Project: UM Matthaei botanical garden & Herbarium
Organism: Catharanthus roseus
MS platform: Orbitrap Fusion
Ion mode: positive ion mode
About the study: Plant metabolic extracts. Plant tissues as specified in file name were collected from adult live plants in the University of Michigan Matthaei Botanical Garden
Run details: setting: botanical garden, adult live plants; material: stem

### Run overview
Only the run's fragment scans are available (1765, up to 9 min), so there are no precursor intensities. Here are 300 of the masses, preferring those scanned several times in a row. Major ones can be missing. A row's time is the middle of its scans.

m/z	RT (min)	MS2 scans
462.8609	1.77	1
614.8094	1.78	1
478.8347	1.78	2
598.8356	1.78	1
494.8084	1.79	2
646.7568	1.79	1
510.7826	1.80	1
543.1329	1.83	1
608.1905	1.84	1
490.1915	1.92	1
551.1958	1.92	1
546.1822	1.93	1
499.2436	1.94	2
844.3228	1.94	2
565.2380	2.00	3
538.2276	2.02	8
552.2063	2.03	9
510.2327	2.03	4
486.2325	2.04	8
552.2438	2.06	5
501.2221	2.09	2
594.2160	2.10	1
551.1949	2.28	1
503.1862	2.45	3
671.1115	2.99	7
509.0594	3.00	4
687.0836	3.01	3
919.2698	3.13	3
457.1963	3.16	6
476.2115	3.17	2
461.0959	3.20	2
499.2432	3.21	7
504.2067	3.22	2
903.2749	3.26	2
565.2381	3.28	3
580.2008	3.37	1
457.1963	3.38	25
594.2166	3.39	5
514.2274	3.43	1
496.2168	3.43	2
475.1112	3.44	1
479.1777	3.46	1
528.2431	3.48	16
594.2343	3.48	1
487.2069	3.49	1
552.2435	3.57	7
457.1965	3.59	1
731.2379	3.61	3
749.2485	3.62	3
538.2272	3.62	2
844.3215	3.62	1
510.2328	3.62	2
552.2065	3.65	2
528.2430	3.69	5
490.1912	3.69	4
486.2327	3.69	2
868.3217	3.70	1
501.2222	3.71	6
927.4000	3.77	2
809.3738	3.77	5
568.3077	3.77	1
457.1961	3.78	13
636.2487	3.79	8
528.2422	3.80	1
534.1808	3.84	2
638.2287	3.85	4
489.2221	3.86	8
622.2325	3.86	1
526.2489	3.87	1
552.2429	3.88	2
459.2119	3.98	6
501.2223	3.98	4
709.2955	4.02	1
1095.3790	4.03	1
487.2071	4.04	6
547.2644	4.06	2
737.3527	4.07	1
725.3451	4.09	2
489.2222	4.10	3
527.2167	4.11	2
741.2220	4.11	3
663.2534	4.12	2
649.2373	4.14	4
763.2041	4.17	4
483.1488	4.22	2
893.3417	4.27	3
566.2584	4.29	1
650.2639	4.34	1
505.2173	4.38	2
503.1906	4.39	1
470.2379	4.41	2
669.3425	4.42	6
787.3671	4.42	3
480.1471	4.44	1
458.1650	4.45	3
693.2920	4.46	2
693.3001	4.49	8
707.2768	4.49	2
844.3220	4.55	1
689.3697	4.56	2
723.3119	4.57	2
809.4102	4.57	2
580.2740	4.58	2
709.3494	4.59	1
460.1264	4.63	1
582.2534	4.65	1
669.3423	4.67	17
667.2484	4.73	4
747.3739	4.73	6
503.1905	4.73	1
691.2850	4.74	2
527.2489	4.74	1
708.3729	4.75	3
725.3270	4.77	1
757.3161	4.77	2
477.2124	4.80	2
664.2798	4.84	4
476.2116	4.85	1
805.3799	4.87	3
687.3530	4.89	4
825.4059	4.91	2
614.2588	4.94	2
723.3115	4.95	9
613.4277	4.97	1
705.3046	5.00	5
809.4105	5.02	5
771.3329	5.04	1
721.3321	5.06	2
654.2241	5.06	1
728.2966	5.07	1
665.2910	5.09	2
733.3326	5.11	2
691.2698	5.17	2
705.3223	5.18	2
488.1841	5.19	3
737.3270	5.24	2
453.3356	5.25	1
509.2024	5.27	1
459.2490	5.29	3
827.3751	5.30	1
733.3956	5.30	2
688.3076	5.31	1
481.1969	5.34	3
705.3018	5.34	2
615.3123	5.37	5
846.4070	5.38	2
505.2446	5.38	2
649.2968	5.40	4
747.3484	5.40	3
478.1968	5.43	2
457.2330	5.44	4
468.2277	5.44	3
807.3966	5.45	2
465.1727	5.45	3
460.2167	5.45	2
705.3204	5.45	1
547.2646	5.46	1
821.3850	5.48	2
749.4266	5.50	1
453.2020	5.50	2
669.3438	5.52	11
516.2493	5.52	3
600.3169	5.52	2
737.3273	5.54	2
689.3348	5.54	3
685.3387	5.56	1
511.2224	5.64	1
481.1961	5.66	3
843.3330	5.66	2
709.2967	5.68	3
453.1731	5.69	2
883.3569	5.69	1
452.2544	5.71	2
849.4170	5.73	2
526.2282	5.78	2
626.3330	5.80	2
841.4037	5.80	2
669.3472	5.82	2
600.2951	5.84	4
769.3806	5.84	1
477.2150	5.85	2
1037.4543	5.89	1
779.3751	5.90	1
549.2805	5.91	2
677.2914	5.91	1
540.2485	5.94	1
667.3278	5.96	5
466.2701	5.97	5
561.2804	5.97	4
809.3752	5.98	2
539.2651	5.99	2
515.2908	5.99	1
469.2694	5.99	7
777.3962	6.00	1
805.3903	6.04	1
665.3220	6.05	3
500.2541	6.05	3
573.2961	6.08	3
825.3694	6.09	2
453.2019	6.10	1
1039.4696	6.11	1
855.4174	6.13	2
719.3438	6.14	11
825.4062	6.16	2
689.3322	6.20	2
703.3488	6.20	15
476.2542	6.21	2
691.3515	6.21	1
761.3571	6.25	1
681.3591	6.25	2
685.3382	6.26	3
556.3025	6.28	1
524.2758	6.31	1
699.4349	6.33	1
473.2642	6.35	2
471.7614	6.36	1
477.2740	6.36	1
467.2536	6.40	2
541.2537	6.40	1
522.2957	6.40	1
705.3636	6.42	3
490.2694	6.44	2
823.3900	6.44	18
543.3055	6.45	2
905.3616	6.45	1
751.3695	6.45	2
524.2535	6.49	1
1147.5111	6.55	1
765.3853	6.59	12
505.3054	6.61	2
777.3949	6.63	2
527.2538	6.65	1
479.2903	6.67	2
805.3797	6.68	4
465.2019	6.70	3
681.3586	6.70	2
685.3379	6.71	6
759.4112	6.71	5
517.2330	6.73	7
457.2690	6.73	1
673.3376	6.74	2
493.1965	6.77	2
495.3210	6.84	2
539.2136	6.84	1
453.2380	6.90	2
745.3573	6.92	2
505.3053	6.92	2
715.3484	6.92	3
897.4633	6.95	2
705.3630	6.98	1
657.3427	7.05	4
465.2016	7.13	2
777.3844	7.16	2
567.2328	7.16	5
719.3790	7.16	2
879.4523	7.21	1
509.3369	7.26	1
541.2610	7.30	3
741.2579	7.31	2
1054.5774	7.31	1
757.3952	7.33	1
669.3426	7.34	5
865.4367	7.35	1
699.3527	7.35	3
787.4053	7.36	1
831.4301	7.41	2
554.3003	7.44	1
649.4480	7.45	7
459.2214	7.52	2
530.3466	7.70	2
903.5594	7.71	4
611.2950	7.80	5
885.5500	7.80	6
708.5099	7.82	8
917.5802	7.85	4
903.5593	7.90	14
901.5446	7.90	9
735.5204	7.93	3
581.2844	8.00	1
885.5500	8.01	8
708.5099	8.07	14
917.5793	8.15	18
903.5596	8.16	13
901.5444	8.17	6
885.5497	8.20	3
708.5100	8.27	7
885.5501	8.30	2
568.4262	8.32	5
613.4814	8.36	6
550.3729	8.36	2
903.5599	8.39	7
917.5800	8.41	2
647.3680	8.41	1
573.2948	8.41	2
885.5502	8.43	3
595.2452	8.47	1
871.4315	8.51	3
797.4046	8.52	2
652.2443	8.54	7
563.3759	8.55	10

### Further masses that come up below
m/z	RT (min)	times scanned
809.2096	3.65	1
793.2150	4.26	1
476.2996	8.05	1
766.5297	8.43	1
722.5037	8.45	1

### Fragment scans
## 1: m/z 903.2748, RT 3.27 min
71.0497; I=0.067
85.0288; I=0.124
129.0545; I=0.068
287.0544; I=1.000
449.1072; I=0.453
[M+H]+ of C39H50O24; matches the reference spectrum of CC1OC(OCC2OC(Oc3c(-c4ccc(O)cc4)oc4cc(OC5OC(CO)C(O)C(O)C5OC5OC(C)C(O)C(O)C5O)cc(O)c4c3=O)C(O)C(O)C2O)C(O)C(O)C1O. Isomers are not excluded. Compound class: Phenylpropanoids and polyketides / Flavonoids.
Peaks: 449.1072: C21H21O11+ | 287.0544: C15H11O6+ | 129.0545: C6H9O3+ | 85.0288: C4H5O2+ | 71.0497: C4H7O+

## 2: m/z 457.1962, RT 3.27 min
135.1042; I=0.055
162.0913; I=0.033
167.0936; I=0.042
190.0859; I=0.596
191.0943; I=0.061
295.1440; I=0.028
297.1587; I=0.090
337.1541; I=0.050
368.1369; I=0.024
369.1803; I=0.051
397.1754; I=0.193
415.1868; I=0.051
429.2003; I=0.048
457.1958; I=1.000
C24H29N2O7+; most likely C24H28N2O7 as [M+H]+. No structure assigned.
Peaks: 457.1958: C24H29N2O7+ (precursor) | 429.2003: C23H29N2O6+ (loss of CO) | 415.1868: C22H27N2O6+ (loss of C2H2O) | 397.1754: C22H25N2O5+ (loss of C2H4O2) | 369.1803: C21H25N2O4+ (loss of C3H4O3) | 337.1541: C20H21N2O3+ | 297.1587: C18H21N2O2+ | 295.1440: C18H19N2O2+ | 191.0943: C11H13NO2+• | 190.0859: C11H12NO2+ | 162.0913: C10H12NO+

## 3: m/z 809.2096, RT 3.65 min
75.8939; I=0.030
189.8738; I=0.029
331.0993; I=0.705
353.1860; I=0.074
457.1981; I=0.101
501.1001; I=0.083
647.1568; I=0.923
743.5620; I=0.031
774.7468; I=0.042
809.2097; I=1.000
Tentatively COc1ccc(-c2oc3cc(OC4OC(CO)C(O)C(O)C4O)cc(O)c3c(=O)c2OC2OC(COC3OC(C)C(O)C(O)C3O)C(O)C(O)C2O)cc1O or a related isomer (C34H42O21, [M+Na]+). Class: Flavonoids.
Candidates for C34H42O21 [M+Na]+, with the chance of each: COc1ccc(-c2oc3cc(OC4OC(CO)C(O)C(O)C4O)cc(O)c3c(=O)c2OC2OC(COC3OC(C)C(O)C(O)C3O)C(O)C(O)C2O)cc1O, p=37% | COc1cc(-c2oc3cc(OC4OC(CO)C(O)C(O)C4O)cc(O)c3c(=O)c2OC2OC(COC3OC(C)C(O)C(O)C3O)C(O)C(O)C2O)ccc1O, p=15% | COc1cc(-c2oc3cc(OC4OC(COC5OC(C)C(O)C(O)C5O)C(O)C(O)C4O)cc(O)c3c(=O)c2OC2OC(CO)C(O)C(O)C2O)ccc1O, p=11% | other, p=37%
Peaks: 809.2097: C34H42NaO21+ (precursor) | 647.1568: C28H32NaO16+ | 501.1001: C22H22NaO12+ | 457.1981: C27H30NaO5+ | 331.0993: C12H20NaO9+

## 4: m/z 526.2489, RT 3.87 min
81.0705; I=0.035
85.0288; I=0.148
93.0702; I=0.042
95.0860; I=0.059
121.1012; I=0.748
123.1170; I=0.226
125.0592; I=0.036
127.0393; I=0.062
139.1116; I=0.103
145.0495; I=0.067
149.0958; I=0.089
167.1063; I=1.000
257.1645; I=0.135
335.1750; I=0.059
Tentatively CC(=CCOC1OC(CO)C(O)C(O)C1O)CCC=C(C)C(=O)OC1OC(CO)C(O)C(O)C1O or a related isomer (C22H36O13, [M+NH4]+).
Candidates for C22H36O13 [M+NH4]+, with the chance of each: CC(=CCOC1OC(CO)C(O)C(O)C1O)CCC=C(C)C(=O)OC1OC(CO)C(O)C(O)C1O, p=20% | 6-O-Oleuropeoylsucrose, CC(C)(O)C1CC=C(C(=O)OCC2OC(OC3(CO)OC(CO)C(O)C3O)C(O)C(O)C2O)CC1, p=3% | other, p=77%
Peaks: 167.1063: C10H15O2+ | 149.0958: C10H13O+ | 145.0495: C6H9O4+ | 139.1116: C9H15O+ | 127.0393: C6H7O3+ | 123.1170: C9H15+ | 121.1012: C9H13+ | 95.0860: C7H11+ | 93.0702: C7H9+ | 85.0288: C4H5O2+

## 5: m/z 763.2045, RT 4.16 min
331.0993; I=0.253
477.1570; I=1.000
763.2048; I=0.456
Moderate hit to Clitorin, CC1OC(OCC2OC(Oc3c(-c4ccc(O)cc4)oc4cc(O)cc(O)c4c3=O)C(OC3OC(C)C(O)C(O)C3O)C(O)C2O)C(O)C(O)C1O; C33H40O19 as [M+Na]+. The formula is firmer than the structure. Compound class: Phenylpropanoids and polyketides > Flavonoids.
Peaks: 763.2048: C33H40NaO19+ (precursor) | 331.0993: C12H20NaO9+

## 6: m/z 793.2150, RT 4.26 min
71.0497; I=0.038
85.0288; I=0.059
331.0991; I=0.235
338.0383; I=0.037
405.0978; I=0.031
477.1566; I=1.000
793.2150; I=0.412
Typhaneoside, COc1cc(-c2oc3cc(O)cc(O)c3c(=O)c2OC2OC(COC3OC(C)C(O)C(O)C3O)C(O)C(O)C2OC2OC(C)C(O)C(O)C2O)ccc1O or a close isomer (C34H42O20, [M+Na]+). Class: Flavonoids.
Peaks: 793.2150: C34H42NaO20+ (precursor) | 331.0991: C12H20NaO9+ | 85.0288: C4H5O2+

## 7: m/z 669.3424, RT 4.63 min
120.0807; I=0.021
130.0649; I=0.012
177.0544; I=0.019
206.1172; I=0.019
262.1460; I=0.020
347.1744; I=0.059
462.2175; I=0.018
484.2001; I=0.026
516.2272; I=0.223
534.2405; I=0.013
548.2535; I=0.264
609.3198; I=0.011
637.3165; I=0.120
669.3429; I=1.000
C42H45N4O4+; most likely C42H44N4O4 as [M+H]+. No structure assigned.
Candidates for C42H44N4O4 [M+H]+, with the chance of each: CCC12C=CCN3CCC4(C(=C(C(=O)OC)C1)Nc1ccc(C5CC67c8ccccc8NC68C=CC6(C=CCN5C67)CC8C(=O)OC)cc14)C32 (in silico), p=16% | other, p=84%
Peaks: 669.3429: C42H45N4O4+ (precursor) | 637.3165: C41H41N4O3+ (loss of CH4O) | 609.3198: C40H41N4O2+ (loss of C2H4O2) | 548.2535: C34H34N3O4+ | 516.2272: C33H30N3O3+ | 484.2001: C32H26N3O2+ | 462.2175: C30H28N3O2+ | 347.1744: C22H23N2O2+ | 206.1172: C12H16NO2+ | 177.0544: C10H9O3+ | 130.0649: C9H8N+ | 120.0807: C8H10N+

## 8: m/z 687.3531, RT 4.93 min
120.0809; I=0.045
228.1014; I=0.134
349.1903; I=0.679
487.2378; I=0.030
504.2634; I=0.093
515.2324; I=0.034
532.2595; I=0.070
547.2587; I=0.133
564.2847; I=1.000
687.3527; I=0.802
Tentatively CCC12CC(C(=O)OC)=C3Nc4ccccc4C34CCN(C(c3ccc5c(c3)C36CCN7CC=CC8(CCC3(N5)C(C(=O)OC)C8)C76)C3OC31)C42 or a related isomer (C42H46N4O5, [M+H]+).
Peaks: 687.3527: C42H47N4O5+ (precursor) | 564.2847: C35H38N3O4+ | 547.2587: C35H35N2O4+ | 532.2595: C34H34N3O3+ | 504.2634: C33H34N3O2+ | 349.1903: C22H25N2O2+ | 228.1014: C14H14NO2+ | 120.0809: C8H10N+

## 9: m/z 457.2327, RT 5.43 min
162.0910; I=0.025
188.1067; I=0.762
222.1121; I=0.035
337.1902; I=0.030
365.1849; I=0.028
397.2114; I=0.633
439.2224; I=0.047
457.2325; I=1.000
C25H32N2O6, seen as [M+H]+. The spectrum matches Vindoline, CCC12C=CCN3CCC4(c5ccc(OC)cc5N(C)C4C(O)(C(=O)OC)C1OC(C)=O)C32 (MSI level 2). Class: Plumeran-type alkaloids.
Peaks: 457.2325: C25H33N2O6+ (precursor) | 439.2224: C25H31N2O5+ (loss of H2O) | 397.2114: C23H29N2O4+ (loss of C2H4O2) | 365.1849: C22H25N2O3+ (loss of C3H8O3) | 337.1902: C21H25N2O2+ | 222.1121: C12H16NO3+ | 188.1067: C12H14NO+ | 162.0910: C10H12NO+

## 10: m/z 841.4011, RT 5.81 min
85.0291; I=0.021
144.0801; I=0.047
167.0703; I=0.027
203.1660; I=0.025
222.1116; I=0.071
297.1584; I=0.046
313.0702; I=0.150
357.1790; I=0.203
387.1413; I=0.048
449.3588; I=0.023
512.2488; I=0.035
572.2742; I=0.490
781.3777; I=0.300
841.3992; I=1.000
Tentatively CCC(=O)C(O)C1CN(C=O)CCc2c([nH]c3ccccc23)C(C(=O)OC)(c2cc3c(cc2OC)N(C)C2C(O)(C(=O)OC)C(OC(C)=O)C4(CC)C=CCN5CCC32C54)C1 or a related isomer (C46H56N4O11, [M+H]+).
Candidates for C46H56N4O11 [M+H]+, with the chance of each: CCC(=O)C(O)C1CN(C=O)CCc2c([nH]c3ccccc23)C(C(=O)OC)(c2cc3c(cc2OC)N(C)C2C(O)(C(=O)OC)C(OC(C)=O)C4(CC)C=CCN5CCC32C54)C1, p=33% | CCC1(O)CC2CC(C(=O)OC)(c3cc4c(cc3OC)N(C=O)C3C(O)(C(=O)OC)C(OC(C)=O)C5(CC)C=CCN6CCC43C65)c3[nH]c4ccccc4c3CC[N+]([O-])(C2)C1, p=5% | CCC1(O)CN2CCc3c([nH]c4ccccc34)C(C(=O)OC)(c3cc4c(cc3OC)N(C=O)C3C(O)(C(=O)OC)C(OC(C)=O)C5(CC)C=CCN6CCC43C65)CC(C2)C1O, p=4% | CCC(O)CC1CN(C=O)CCc2c([nH]c3ccccc23)C(C(=O)OC)(c2cc3c(cc2OC)N(C=O)C2C(O)(C(=O)OC)C(OC(C)=O)C4(CC)C=CCN5CCC32C54)C1, p=3% | other, p=55%
Peaks: 841.3992: C46H57N4O11+ (precursor) | 781.3777: C44H53N4O9+ (loss of C2H4O2) | 572.2742: C33H38N3O6+ | 512.2488: C25H38NO10+ | 387.1413: C16H23N2O9+ | 313.0702: C17H13O6+ | 167.0703: C9H11O3+ | 144.0801: C10H10N+ | 85.0291: C4H5O2+

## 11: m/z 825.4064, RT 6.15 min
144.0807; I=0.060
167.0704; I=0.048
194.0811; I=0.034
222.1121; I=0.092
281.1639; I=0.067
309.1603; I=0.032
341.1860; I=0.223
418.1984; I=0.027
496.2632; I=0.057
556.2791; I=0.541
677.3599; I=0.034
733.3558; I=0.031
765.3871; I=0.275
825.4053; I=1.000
C46H56N4O10, [M+H]+: CCC(=O)CC1CN(C=O)CCc2c([nH]c3ccccc23)C(C(=O)OC)(c2cc3c(cc2OC)N(C)C2C(O)(C(=O)OC)C(OC(C)=O)C4(CC)C=CCN5CCC32C54)C1 or an isomer (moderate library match). (Plumeran-type alkaloids).
Peaks: 825.4053: C46H57N4O10+ (precursor) | 765.3871: C44H53N4O8+ (loss of C2H4O2) | 341.1860: C20H25N2O3+ | 309.1603: C19H21N2O2+ | 281.1639: C18H21N2O+ | 222.1121: C12H16NO3+ | 194.0811: C10H12NO3+ | 167.0704: C9H11O3+ | 144.0807: C10H10N+

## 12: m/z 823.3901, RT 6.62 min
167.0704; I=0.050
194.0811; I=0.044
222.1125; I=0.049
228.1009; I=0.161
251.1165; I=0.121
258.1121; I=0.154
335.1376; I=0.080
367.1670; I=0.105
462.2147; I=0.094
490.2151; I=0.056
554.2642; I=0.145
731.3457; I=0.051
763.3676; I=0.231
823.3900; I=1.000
C46H55N4O10+; most likely C46H54N4O10 as [M+H]+. No structure assigned.
Candidates for C46H54N4O10 [M+H]+, with the chance of each: CCC1=CN(C=O)CCc2c([nH]c3ccccc23)C(C(=O)OC)(c2cc3c(cc2OC)N(C)C2C(O)(C(=O)OC)C(OC(C)=O)C4(CC)C=CCN5CCC32C54)CC(=O)C1, p=11% | CCC12OC1C1CN(CCc3c([nH]c4ccccc34)C(C(=O)OC)(c3cc4c(cc3OC)N(C)C3C(O)(C(=O)OC)C(OC(C)=O)C5(CC)C=CCN6CCC43C65)C1)C2=O, p=7% | CCC12CN3CCc4c([nH]c5ccccc45)C(C(=O)OC)(c4cc5c(cc4OC)N(C)C4C(O)(C(=O)OC)C(OC(C)=O)C6(CC)C=CCN7CCC54C76)CC(C3=O)C1O2, p=4% | other, p=78%
Peaks: 823.3900: C46H55N4O10+ (precursor) | 763.3676: C44H51N4O8+ (loss of C2H4O2) | 731.3457: C43H47N4O7+ (loss of C3H8O3) | 554.2642: C33H36N3O5+ | 367.1670: C21H23N2O4+ | 335.1376: C20H19N2O3+ | 258.1121: C15H16NO3+ | 251.1165: C13H17NO4+• | 228.1009: C12H12N4O+• | 222.1125: C12H16NO3+ | 194.0811: C10H12NO3+ | 167.0704: C9H11O3+

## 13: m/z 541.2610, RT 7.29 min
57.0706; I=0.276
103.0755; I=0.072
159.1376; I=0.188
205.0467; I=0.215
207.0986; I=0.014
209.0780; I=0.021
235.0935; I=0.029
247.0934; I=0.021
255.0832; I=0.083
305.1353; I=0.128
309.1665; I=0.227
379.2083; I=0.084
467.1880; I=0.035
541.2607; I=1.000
Tentatively C=CC1C(OC2OC(CO)C(O)C(O)C2O)OC=C(C(=O)OC)C1CC(OCCCC)OCCCC or a related isomer (C25H42O11, [M+Na]+). Class: Prenol lipids.
Peaks: 541.2607: C25H42NaO11+ (precursor) | 467.1880: C21H32NaO10+ (loss of C4H10O) | 379.2083: C19H32NaO6+ | 309.1665: C15H26NaO5+ | 305.1353: C15H22NaO5+ | 255.0832: C10H16NaO6+ | 247.0934: C12H16NaO4+ | 235.0935: C11H16NaO4+ | 209.0780: C9H14NaO4+ | 207.0986: C10H16NaO3+ | 205.0467: C9H10NaO4+ | 159.1376: C9H19O2+ | 103.0755: C5H11O2+ | 57.0706: C4H9+

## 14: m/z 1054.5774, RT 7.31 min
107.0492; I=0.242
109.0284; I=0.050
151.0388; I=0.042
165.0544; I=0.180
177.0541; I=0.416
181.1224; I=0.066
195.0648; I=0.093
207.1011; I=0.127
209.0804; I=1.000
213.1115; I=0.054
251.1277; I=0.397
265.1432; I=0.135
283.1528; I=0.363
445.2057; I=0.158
Tentatively C=CC1C(OC2OC(CO)C(O)C(O)C2O)OC=C(C(=O)OC)C1CC(OCCCC)OCCCC or a related isomer (C25H42O11, [2M+NH4]+). Class: Prenol lipids. Another ion of the same compound would help confirm this.
Peaks: 445.2057: C21H33O10+ | 265.1432: C15H21O4+ | 251.1277: C14H19O4+ | 213.1115: C11H17O4+ | 209.0804: C11H13O4+ | 207.1011: C12H15O3+ | 195.0648: C10H11O4+ | 181.1224: C11H17O2+ | 177.0541: C10H9O3+ | 165.0544: C9H9O3+ | 151.0388: C8H7O3+ | 109.0284: C6H5O2+ | 107.0492: C7H7O+

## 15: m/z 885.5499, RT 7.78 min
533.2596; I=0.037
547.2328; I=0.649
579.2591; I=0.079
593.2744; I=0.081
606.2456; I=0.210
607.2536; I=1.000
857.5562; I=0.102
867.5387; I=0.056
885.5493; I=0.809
Tentatively Pheophytin-b, C=Cc1c(C)c2cc3nc(c4c5[nH]c(cc6nc(cc1[nH]2)C(C=O)=C6CC)c(C)c5C(=O)C4C(=O)OC)C(CCC(=O)OCC=C(C)CCCC(C)CCCC(C)CCCC(C)C)C3C or a related isomer (C55H72N4O6, [M+H]+). Class: Tetrapyrroles and derivatives. A better scan would help confirm this.
Peaks: 885.5493: C55H73N4O6+ (precursor) | 867.5387: C55H71N4O5+ (loss of H2O) | 857.5562: C54H73N4O5+ (loss of CO) | 607.2536: C35H35N4O6+ | 606.2456: C35H34N4O6+• | 593.2744: C35H37N4O5+ | 579.2591: C34H35N4O5+ | 547.2328: C33H31N4O4+

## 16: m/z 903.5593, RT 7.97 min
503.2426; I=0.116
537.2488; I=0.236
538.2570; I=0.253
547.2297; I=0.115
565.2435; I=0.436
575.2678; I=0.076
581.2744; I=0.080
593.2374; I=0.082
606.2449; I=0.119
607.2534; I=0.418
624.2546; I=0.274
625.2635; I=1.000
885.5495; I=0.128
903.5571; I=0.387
Tentatively C=Cc1c(C)c2cc3nc(c4c5nc(cc6[nH]c(cc1[nH]2)c(C)c6CC)C(C)=C5C(=O)OC4(O)C(=O)OC)C(CCC(=O)OCC=C(C)CCCC(C)CCCC(C)CCCC(C)C)C3C or a related isomer (C55H74N4O7, [M+H]+). Class: Tetrapyrroles and derivatives.
Peaks: 903.5571: C55H75N4O7+ (precursor) | 885.5495: C55H73N4O6+ (loss of H2O) | 625.2635: C35H37N4O7+ | 607.2534: C35H35N4O6+ | 606.2449: C35H34N4O6+• | 593.2374: C34H33N4O6+ | 581.2744: C34H37N4O5+ | 575.2678: C35H35N4O4+ | 565.2435: C33H33N4O5+ | 547.2297: C30H33N3O7+• | 537.2488: C32H33N4O4+

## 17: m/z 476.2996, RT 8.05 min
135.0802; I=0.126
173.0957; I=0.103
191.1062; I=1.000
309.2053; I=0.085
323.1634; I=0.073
[M+NH4]+ of C27H38O6, probably CCCCOCCOCC(O)COc1ccc(C(C)(C)c2ccc(OCC3CO3)cc2)cc1. Class: Benzene and substituted derivatives.
Candidates for C27H38O6 [M+NH4]+, with the chance of each: CCCCOCCOCC(O)COc1ccc(C(C)(C)c2ccc(OCC3CO3)cc2)cc1, p=78% | other, p=22%
Peaks: 309.2053: C18H29O4+ (piece *C(C)(C)c1ccc(OCC(O)COCCOCCCC)cc1) | 191.1062: C12H15O2+ (piece *C(C)(C)c1ccc(OCC2CO2)cc1) | 173.0957: C12H13O+ | 135.0802: C9H11O+

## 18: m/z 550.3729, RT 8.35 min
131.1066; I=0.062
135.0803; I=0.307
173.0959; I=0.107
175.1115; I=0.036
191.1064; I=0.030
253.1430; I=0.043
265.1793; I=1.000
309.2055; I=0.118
Tentatively CCCCOCCOCC(O)COc1ccc(C(C)(C)c2ccc(OCC(O)COCCCC)cc2)cc1 (C31H48O7, [M+NH4]+). Class: Benzene and substituted derivatives.
Candidates for C31H48O7 [M+NH4]+, with the chance of each: CCCCOCCOCC(O)COc1ccc(C(C)(C)c2ccc(OCC(O)COCCCC)cc2)cc1, p=65% | CC(C)COCCOCC(O)COc1ccc(C(C)(C)c2ccc(OCC(O)COCC(C)C)cc2)cc1 (in silico), p=3% | other, p=32%
Peaks: 309.2055: C18H29O4+ | 265.1793: C16H25O3+ | 253.1430: C14H21O4+ | 173.0959: C12H13O+ | 135.0803: C9H11O+ | 131.1066: C7H15O2+

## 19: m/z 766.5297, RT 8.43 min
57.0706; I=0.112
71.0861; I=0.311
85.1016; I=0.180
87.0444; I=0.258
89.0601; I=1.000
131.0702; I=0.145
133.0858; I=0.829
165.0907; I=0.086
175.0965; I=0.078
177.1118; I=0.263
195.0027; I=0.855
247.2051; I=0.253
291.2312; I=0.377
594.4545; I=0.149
Tentatively CCCCCCCCCc1ccc(OCCOCCOCCOCCOCCOCCOCCOCCOCCOCCOCCOCCO)cc1 or a related isomer (C39H72O13, [M+NH4]+).
Candidates for C39H72O13 [M+NH4]+, with the chance of each: CCCCCCCCCc1ccc(OCCOCCOCCOCCOCCOCCOCCOCCOCCOCCOCCOCCO)cc1, p=33% | CCCCCCC(C)(C)c1ccc(OCCOCCOCCOCCOCCOCCOCCOCCOCCOCCOCCOCCO)cc1, p=4% | other, p=63%
Peaks: 291.2312: C19H31O2+ | 247.2051: C17H27O+ | 177.1118: C8H17O4+ | 175.0965: C8H15O4+ | 165.0907: C10H13O2+ | 133.0858: C6H13O3+ | 131.0702: C6H11O3+ | 89.0601: C4H9O2+ | 87.0444: C4H7O2+ | 85.1016: C6H13+ | 71.0861: C5H11+ | 57.0706: C4H9+

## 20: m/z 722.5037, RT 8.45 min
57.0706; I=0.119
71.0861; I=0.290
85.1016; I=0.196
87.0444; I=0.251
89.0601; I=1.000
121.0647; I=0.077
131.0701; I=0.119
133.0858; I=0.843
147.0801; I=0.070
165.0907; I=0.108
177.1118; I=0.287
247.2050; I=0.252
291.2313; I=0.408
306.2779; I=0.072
Tentatively CCCCCCCCCc1ccc(OCCOCCOCCOCCOCCOCCOCCOCCOCCOCCOCCO)cc1 or a related isomer (C37H68O12, [M+NH4]+). Class: Phenol ethers.
Candidates for C37H68O12 [M+NH4]+, with the chance of each: CCCCCCCCCc1ccc(OCCOCCOCCOCCOCCOCCOCCOCCOCCOCCOCCO)cc1, p=37% | CCCCCCC(C)(C)c1ccc(OCCOCCOCCOCCOCCOCCOCCOCCOCCOCCOCCO)cc1, p=11% | CCC(C)CCC(CC)c1ccc(OCCOCCOCCOCCOCCOCCOCCOCCOCCOCCOCCO)cc1, p=6% | other, p=46%
Peaks: 306.2779: C20H36NO+ | 291.2313: C19H31O2+ | 247.2050: C17H27O+ | 177.1118: C8H17O4+ | 165.0907: C10H13O2+ | 147.0801: C10H11O+ | 133.0858: C6H13O3+ | 131.0701: C6H11O3+ | 121.0647: C8H9O+ | 89.0601: C4H9O2+ | 87.0444: C4H7O2+ | 85.1016: C6H13+ | 71.0861: C5H11+ | 57.0706: C4H9+

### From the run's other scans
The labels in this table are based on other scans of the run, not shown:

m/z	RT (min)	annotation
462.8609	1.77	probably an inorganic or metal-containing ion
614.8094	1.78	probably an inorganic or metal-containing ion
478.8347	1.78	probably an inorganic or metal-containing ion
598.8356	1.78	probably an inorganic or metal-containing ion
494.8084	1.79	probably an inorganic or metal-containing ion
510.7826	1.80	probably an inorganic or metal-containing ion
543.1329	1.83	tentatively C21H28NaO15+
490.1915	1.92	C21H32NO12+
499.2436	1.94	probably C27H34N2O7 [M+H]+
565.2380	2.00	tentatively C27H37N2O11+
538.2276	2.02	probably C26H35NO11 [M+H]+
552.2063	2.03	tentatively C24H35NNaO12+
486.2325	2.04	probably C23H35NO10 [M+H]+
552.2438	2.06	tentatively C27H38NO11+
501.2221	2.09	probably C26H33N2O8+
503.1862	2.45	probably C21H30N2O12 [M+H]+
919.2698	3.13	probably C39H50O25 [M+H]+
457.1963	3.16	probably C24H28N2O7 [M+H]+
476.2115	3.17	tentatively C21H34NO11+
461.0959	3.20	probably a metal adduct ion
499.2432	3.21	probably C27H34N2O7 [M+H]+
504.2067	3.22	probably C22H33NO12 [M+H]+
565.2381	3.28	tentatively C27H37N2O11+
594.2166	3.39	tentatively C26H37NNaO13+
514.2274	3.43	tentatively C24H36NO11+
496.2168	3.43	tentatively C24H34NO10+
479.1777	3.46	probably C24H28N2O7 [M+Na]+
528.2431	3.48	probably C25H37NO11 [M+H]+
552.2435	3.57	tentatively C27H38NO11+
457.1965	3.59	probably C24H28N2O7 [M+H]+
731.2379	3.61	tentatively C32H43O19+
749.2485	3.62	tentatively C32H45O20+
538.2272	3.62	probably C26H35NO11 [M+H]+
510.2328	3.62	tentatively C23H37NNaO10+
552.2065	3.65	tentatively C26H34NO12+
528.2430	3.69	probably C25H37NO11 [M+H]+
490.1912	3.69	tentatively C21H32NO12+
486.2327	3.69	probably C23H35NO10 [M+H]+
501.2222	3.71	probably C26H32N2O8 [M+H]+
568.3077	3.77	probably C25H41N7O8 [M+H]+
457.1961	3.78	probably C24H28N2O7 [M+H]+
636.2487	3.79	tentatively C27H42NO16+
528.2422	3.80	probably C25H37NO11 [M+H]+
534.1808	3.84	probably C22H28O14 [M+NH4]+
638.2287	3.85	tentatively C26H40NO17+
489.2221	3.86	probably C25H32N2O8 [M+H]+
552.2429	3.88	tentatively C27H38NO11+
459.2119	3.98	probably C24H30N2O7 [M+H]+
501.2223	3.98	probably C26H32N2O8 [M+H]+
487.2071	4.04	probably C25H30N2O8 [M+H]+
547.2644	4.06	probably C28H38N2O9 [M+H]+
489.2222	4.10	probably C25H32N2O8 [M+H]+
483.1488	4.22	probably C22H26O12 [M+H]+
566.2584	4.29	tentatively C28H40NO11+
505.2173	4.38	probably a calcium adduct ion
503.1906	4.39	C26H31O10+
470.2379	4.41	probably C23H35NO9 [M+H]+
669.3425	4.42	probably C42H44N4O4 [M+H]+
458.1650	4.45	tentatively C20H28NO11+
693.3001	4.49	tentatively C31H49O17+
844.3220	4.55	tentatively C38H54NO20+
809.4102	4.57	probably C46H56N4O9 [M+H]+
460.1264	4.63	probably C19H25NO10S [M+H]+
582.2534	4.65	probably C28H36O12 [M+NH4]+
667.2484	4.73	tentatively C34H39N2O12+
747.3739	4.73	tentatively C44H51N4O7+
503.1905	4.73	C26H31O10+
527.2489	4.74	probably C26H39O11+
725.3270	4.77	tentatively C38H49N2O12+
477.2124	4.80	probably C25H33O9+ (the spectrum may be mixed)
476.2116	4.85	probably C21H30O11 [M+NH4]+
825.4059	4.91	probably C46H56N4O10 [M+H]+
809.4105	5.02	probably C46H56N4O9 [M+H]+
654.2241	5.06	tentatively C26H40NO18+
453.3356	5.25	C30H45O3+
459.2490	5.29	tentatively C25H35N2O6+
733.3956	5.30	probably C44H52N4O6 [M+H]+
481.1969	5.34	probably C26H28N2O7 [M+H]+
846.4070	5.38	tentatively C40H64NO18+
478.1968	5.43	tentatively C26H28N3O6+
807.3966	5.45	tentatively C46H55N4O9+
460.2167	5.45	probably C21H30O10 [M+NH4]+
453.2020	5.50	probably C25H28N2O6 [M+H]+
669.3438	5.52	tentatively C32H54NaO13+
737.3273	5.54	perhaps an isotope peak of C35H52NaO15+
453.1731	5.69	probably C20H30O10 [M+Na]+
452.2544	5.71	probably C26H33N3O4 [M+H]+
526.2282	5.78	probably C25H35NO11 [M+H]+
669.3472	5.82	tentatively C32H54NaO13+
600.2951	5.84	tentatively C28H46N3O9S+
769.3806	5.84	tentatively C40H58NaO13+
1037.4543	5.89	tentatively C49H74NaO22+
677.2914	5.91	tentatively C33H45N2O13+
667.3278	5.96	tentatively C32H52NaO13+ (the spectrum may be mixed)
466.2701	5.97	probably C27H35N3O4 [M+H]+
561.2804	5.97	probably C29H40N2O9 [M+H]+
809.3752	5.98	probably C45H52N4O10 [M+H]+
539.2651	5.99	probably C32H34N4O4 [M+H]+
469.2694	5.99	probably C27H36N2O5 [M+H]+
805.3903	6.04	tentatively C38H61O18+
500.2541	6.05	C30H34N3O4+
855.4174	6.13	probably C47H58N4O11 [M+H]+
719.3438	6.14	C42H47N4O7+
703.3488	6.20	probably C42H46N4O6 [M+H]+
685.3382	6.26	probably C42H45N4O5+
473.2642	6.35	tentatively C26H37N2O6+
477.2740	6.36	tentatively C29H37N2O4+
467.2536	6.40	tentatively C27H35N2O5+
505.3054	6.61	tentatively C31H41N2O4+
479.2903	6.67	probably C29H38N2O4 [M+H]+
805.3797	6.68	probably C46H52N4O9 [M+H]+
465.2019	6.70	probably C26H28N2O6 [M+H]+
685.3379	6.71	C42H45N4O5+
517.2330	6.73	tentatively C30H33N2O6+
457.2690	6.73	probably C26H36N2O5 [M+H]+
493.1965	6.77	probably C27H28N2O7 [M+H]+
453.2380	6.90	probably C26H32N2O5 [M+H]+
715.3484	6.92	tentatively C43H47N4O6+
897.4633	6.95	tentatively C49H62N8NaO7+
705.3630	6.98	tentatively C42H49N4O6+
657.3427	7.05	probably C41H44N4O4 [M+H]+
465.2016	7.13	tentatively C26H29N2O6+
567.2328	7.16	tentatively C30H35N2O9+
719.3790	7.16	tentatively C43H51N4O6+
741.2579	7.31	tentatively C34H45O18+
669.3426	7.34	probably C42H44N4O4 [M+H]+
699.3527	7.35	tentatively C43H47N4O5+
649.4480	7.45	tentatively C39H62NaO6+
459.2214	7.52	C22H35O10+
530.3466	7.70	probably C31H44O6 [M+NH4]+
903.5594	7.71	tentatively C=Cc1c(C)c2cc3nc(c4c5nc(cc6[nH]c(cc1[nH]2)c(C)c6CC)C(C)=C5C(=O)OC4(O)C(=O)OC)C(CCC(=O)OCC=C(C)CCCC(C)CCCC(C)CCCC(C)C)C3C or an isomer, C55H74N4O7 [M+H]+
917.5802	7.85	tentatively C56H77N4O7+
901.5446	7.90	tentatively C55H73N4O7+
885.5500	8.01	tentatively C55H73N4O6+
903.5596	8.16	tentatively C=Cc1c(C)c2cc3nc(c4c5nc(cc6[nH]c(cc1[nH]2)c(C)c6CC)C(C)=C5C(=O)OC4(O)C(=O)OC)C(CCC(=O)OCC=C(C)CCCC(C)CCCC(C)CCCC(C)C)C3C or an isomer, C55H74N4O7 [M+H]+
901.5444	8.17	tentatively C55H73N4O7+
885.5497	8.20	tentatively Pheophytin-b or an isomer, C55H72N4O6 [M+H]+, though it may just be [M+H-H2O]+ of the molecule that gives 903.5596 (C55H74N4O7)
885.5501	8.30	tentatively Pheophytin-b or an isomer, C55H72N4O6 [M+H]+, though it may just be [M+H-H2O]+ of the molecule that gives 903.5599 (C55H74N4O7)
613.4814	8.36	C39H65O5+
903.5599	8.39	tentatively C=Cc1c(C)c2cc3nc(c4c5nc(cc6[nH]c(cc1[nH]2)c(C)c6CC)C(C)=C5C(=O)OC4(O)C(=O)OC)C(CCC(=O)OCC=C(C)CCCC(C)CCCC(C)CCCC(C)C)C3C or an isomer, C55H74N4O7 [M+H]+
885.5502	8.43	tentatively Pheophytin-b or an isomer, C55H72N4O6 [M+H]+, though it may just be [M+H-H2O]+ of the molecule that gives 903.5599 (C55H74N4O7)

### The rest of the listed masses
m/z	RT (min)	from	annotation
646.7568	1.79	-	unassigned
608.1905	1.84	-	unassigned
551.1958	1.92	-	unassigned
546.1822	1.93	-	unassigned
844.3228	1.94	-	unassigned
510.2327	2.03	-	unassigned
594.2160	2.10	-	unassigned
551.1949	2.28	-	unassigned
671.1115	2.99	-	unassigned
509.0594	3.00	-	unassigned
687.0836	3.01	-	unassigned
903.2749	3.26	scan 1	putatively CC1OC(OCC2OC(Oc3c(-c4ccc(O)cc4)oc4cc(OC5OC(CO)C(O)C(O)C5OC5OC(C)C(O)C(O)C5O)cc(O)c4c3=O)C(O)C(O)C2O)C(O)C(O)C1O or an isomer, C39H50O24 [M+H]+
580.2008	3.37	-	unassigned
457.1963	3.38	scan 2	probably C24H28N2O7 [M+H]+
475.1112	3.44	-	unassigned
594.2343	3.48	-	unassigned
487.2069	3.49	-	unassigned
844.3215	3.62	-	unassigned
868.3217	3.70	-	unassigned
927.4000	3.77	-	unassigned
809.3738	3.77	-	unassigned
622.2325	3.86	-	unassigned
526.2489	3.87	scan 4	tentatively CC(=CCOC1OC(CO)C(O)C(O)C1O)CCC=C(C)C(=O)OC1OC(CO)C(O)C(O)C1O or an isomer, C22H36O13 [M+NH4]+
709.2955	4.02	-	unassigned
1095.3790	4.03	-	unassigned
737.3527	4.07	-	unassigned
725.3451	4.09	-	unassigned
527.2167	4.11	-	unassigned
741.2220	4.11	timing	probably [M+H]+ of the molecule that gives 763.2041 (tentatively Clitorin or an isomer)
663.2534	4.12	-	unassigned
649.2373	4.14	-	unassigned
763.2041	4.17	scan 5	tentatively Clitorin or an isomer, C33H40O19 [M+Na]+
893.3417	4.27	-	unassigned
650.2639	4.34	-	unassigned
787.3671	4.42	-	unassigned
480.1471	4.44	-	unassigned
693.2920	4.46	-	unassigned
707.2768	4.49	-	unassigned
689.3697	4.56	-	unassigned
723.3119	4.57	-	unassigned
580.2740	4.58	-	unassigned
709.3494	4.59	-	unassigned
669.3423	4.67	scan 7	probably C42H44N4O4 [M+H]+
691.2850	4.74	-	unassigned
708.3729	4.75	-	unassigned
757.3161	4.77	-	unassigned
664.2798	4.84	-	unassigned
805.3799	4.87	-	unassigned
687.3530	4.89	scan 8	tentatively CCC12CC(C(=O)OC)=C3Nc4ccccc4C34CCN(C(c3ccc5c(c3)C36CCN7CC=CC8(CCC3(N5)C(C(=O)OC)C8)C76)C3OC31)C42 or an isomer, C42H46N4O5 [M+H]+
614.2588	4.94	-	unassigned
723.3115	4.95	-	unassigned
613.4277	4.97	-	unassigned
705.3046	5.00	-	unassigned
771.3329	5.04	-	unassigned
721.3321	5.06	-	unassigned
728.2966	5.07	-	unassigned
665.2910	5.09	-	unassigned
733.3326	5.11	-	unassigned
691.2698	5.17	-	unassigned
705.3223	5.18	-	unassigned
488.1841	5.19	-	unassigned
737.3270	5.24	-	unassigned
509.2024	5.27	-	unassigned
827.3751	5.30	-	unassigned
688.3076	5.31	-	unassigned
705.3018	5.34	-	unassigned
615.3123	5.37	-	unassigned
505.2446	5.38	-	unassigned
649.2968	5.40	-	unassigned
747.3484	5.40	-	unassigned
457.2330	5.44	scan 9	putatively Vindoline, C25H32N2O6 [M+H]+
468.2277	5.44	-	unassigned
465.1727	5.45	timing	probably [M+Na]+ of the molecule that gives 460.2167 (C21H30O10)
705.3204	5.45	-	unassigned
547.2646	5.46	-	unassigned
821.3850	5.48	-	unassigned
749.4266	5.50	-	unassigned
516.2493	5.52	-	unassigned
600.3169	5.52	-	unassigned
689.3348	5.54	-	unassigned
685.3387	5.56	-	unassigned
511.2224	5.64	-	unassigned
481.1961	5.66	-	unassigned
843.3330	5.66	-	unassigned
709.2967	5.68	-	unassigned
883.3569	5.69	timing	probably [2M+Na]+ of the molecule that gives 453.1731 (C20H30O10)
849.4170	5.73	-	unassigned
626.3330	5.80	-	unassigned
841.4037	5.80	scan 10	tentatively CCC(=O)C(O)C1CN(C=O)CCc2c([nH]c3ccccc23)C(C(=O)OC)(c2cc3c(cc2OC)N(C)C2C(O)(C(=O)OC)C(OC(C)=O)C4(CC)C=CCN5CCC32C54)C1 or an isomer, C46H56N4O11 [M+H]+
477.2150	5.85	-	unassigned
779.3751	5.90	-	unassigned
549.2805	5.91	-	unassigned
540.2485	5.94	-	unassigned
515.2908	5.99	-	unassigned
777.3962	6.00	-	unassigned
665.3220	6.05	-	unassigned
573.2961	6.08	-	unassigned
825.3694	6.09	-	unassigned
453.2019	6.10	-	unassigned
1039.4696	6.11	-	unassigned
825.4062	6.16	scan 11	tentatively CCC(=O)CC1CN(C=O)CCc2c([nH]c3ccccc23)C(C(=O)OC)(c2cc3c(cc2OC)N(C)C2C(O)(C(=O)OC)C(OC(C)=O)C4(CC)C=CCN5CCC32C54)C1 or an isomer, C46H56N4O10 [M+H]+
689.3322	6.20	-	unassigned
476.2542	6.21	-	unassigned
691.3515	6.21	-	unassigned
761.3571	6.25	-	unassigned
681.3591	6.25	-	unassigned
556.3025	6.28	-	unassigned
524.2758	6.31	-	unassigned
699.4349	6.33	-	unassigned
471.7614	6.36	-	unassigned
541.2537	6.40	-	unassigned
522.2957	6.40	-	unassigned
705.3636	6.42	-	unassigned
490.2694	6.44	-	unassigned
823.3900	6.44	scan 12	probably C46H54N4O10 [M+H]+
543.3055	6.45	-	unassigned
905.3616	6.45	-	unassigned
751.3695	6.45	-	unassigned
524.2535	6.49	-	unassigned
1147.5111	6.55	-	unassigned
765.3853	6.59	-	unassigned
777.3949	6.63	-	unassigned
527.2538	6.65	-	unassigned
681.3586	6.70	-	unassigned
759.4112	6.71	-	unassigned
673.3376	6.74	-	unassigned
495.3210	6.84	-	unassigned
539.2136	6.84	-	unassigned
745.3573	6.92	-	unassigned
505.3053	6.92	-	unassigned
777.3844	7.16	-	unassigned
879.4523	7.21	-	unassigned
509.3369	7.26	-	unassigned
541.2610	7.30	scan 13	tentatively C=CC1C(OC2OC(CO)C(O)C(O)C2O)OC=C(C(=O)OC)C1CC(OCCCC)OCCCC or an isomer, C25H42O11 [M+Na]+
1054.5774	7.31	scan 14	tentatively C=CC1C(OC2OC(CO)C(O)C(O)C2O)OC=C(C(=O)OC)C1CC(OCCCC)OCCCC or an isomer, C25H42O11 [2M+NH4]+
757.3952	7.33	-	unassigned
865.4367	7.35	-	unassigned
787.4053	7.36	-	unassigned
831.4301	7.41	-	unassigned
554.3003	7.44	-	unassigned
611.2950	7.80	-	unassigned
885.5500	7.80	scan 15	tentatively Pheophytin-b or an isomer, C55H72N4O6 [M+H]+
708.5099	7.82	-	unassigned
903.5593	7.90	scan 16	tentatively C=Cc1c(C)c2cc3nc(c4c5nc(cc6[nH]c(cc1[nH]2)c(C)c6CC)C(C)=C5C(=O)OC4(O)C(=O)OC)C(CCC(=O)OCC=C(C)CCCC(C)CCCC(C)CCCC(C)C)C3C or an isomer, C55H74N4O7 [M+H]+
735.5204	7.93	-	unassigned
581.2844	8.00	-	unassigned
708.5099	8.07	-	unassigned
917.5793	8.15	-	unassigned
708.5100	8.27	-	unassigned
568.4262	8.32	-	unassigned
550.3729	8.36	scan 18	tentatively CCCCOCCOCC(O)COc1ccc(C(C)(C)c2ccc(OCC(O)COCCCC)cc2)cc1, C31H48O7 [M+NH4]+, usually a lab contaminant
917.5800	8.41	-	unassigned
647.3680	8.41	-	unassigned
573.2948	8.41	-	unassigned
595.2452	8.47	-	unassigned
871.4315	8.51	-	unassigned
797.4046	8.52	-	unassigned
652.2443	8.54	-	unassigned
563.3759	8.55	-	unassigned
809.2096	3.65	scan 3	tentatively COc1ccc(-c2oc3cc(OC4OC(CO)C(O)C(O)C4O)cc(O)c3c(=O)c2OC2OC(COC3OC(C)C(O)C(O)C3O)C(O)C(O)C2O)cc1O or an isomer, C34H42O21 [M+Na]+
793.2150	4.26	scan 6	Typhaneoside or an isomer, C34H42O20 [M+Na]+
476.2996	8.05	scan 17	likely CCCCOCCOCC(O)COc1ccc(C(C)(C)c2ccc(OCC3CO3)cc2)cc1, C27H38O6 [M+NH4]+, usually a lab contaminant
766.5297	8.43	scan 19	tentatively CCCCCCCCCc1ccc(OCCOCCOCCOCCOCCOCCOCCOCCOCCOCCOCCOCCO)cc1 or an isomer, C39H72O13 [M+NH4]+, usually a lab contaminant
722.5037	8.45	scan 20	tentatively CCCCCCCCCc1ccc(OCCOCCOCCOCCOCCOCCOCCOCCOCCOCCOCCO)cc1 or an isomer, C37H68O12 [M+NH4]+, usually a lab contaminant

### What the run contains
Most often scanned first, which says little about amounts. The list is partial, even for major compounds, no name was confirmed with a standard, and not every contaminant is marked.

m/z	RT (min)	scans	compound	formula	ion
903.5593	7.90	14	tentatively C=Cc1c(C)c2cc3nc(c4c5nc(cc6[nH]c(cc1[nH]2)c(C)c6CC)C(C)=C5C(=O)OC4(O)C(=O)OC)C(CCC(=O)OCC=C(C)CCCC(C)CCCC(C)CCCC(C)C)C3C or an isomer	C55H74N4O7	[M+H]+
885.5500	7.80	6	tentatively Pheophytin-b or an isomer	C55H72N4O6	[M+H]+
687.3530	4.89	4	tentatively CCC12CC(C(=O)OC)=C3Nc4ccccc4C34CCN(C(c3ccc5c(c3)C36CCN7CC=CC8(CCC3(N5)C(C(=O)OC)C8)C76)C3OC31)C42 or an isomer	C42H46N4O5	[M+H]+
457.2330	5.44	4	putatively Vindoline	C25H32N2O6	[M+H]+
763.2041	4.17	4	tentatively Clitorin or an isomer	C33H40O19	[M+Na]+
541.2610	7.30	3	tentatively C=CC1C(OC2OC(CO)C(O)C(O)C2O)OC=C(C(=O)OC)C1CC(OCCCC)OCCCC or an isomer	C25H42O11	[M+Na]+
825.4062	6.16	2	tentatively CCC(=O)CC1CN(C=O)CCc2c([nH]c3ccccc23)C(C(=O)OC)(c2cc3c(cc2OC)N(C)C2C(O)(C(=O)OC)C(OC(C)=O)C4(CC)C=CCN5CCC32C54)C1 or an isomer	C46H56N4O10	[M+H]+
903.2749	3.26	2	putatively CC1OC(OCC2OC(Oc3c(-c4ccc(O)cc4)oc4cc(OC5OC(CO)C(O)C(O)C5OC5OC(C)C(O)C(O)C5O)cc(O)c4c3=O)C(O)C(O)C2O)C(O)C(O)C1O or an isomer	C39H50O24	[M+H]+
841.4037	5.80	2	tentatively CCC(=O)C(O)C1CN(C=O)CCc2c([nH]c3ccccc23)C(C(=O)OC)(c2cc3c(cc2OC)N(C)C2C(O)(C(=O)OC)C(OC(C)=O)C4(CC)C=CCN5CCC32C54)C1 or an isomer	C46H56N4O11	[M+H]+
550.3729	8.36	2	tentatively CCCCOCCOCC(O)COc1ccc(C(C)(C)c2ccc(OCC(O)COCCCC)cc2)cc1, usually a lab contaminant	C31H48O7	[M+NH4]+
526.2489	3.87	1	tentatively CC(=CCOC1OC(CO)C(O)C(O)C1O)CCC=C(C)C(=O)OC1OC(CO)C(O)C(O)C1O or an isomer	C22H36O13	[M+NH4]+
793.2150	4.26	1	Typhaneoside or an isomer	C34H42O20	[M+Na]+
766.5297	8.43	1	tentatively CCCCCCCCCc1ccc(OCCOCCOCCOCCOCCOCCOCCOCCOCCOCCOCCOCCO)cc1 or an isomer, usually a lab contaminant	C39H72O13	[M+NH4]+
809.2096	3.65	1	tentatively COc1ccc(-c2oc3cc(OC4OC(CO)C(O)C(O)C4O)cc(O)c3c(=O)c2OC2OC(COC3OC(C)C(O)C(O)C3O)C(O)C(O)C2O)cc1O or an isomer	C34H42O21	[M+Na]+
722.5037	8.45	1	tentatively CCCCCCCCCc1ccc(OCCOCCOCCOCCOCCOCCOCCOCCOCCOCCOCCO)cc1 or an isomer, usually a lab contaminant	C37H68O12	[M+NH4]+
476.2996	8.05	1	likely CCCCOCCOCC(O)COc1ccc(C(C)(C)c2ccc(OCC3CO3)cc2)cc1, usually a lab contaminant	C27H38O6	[M+NH4]+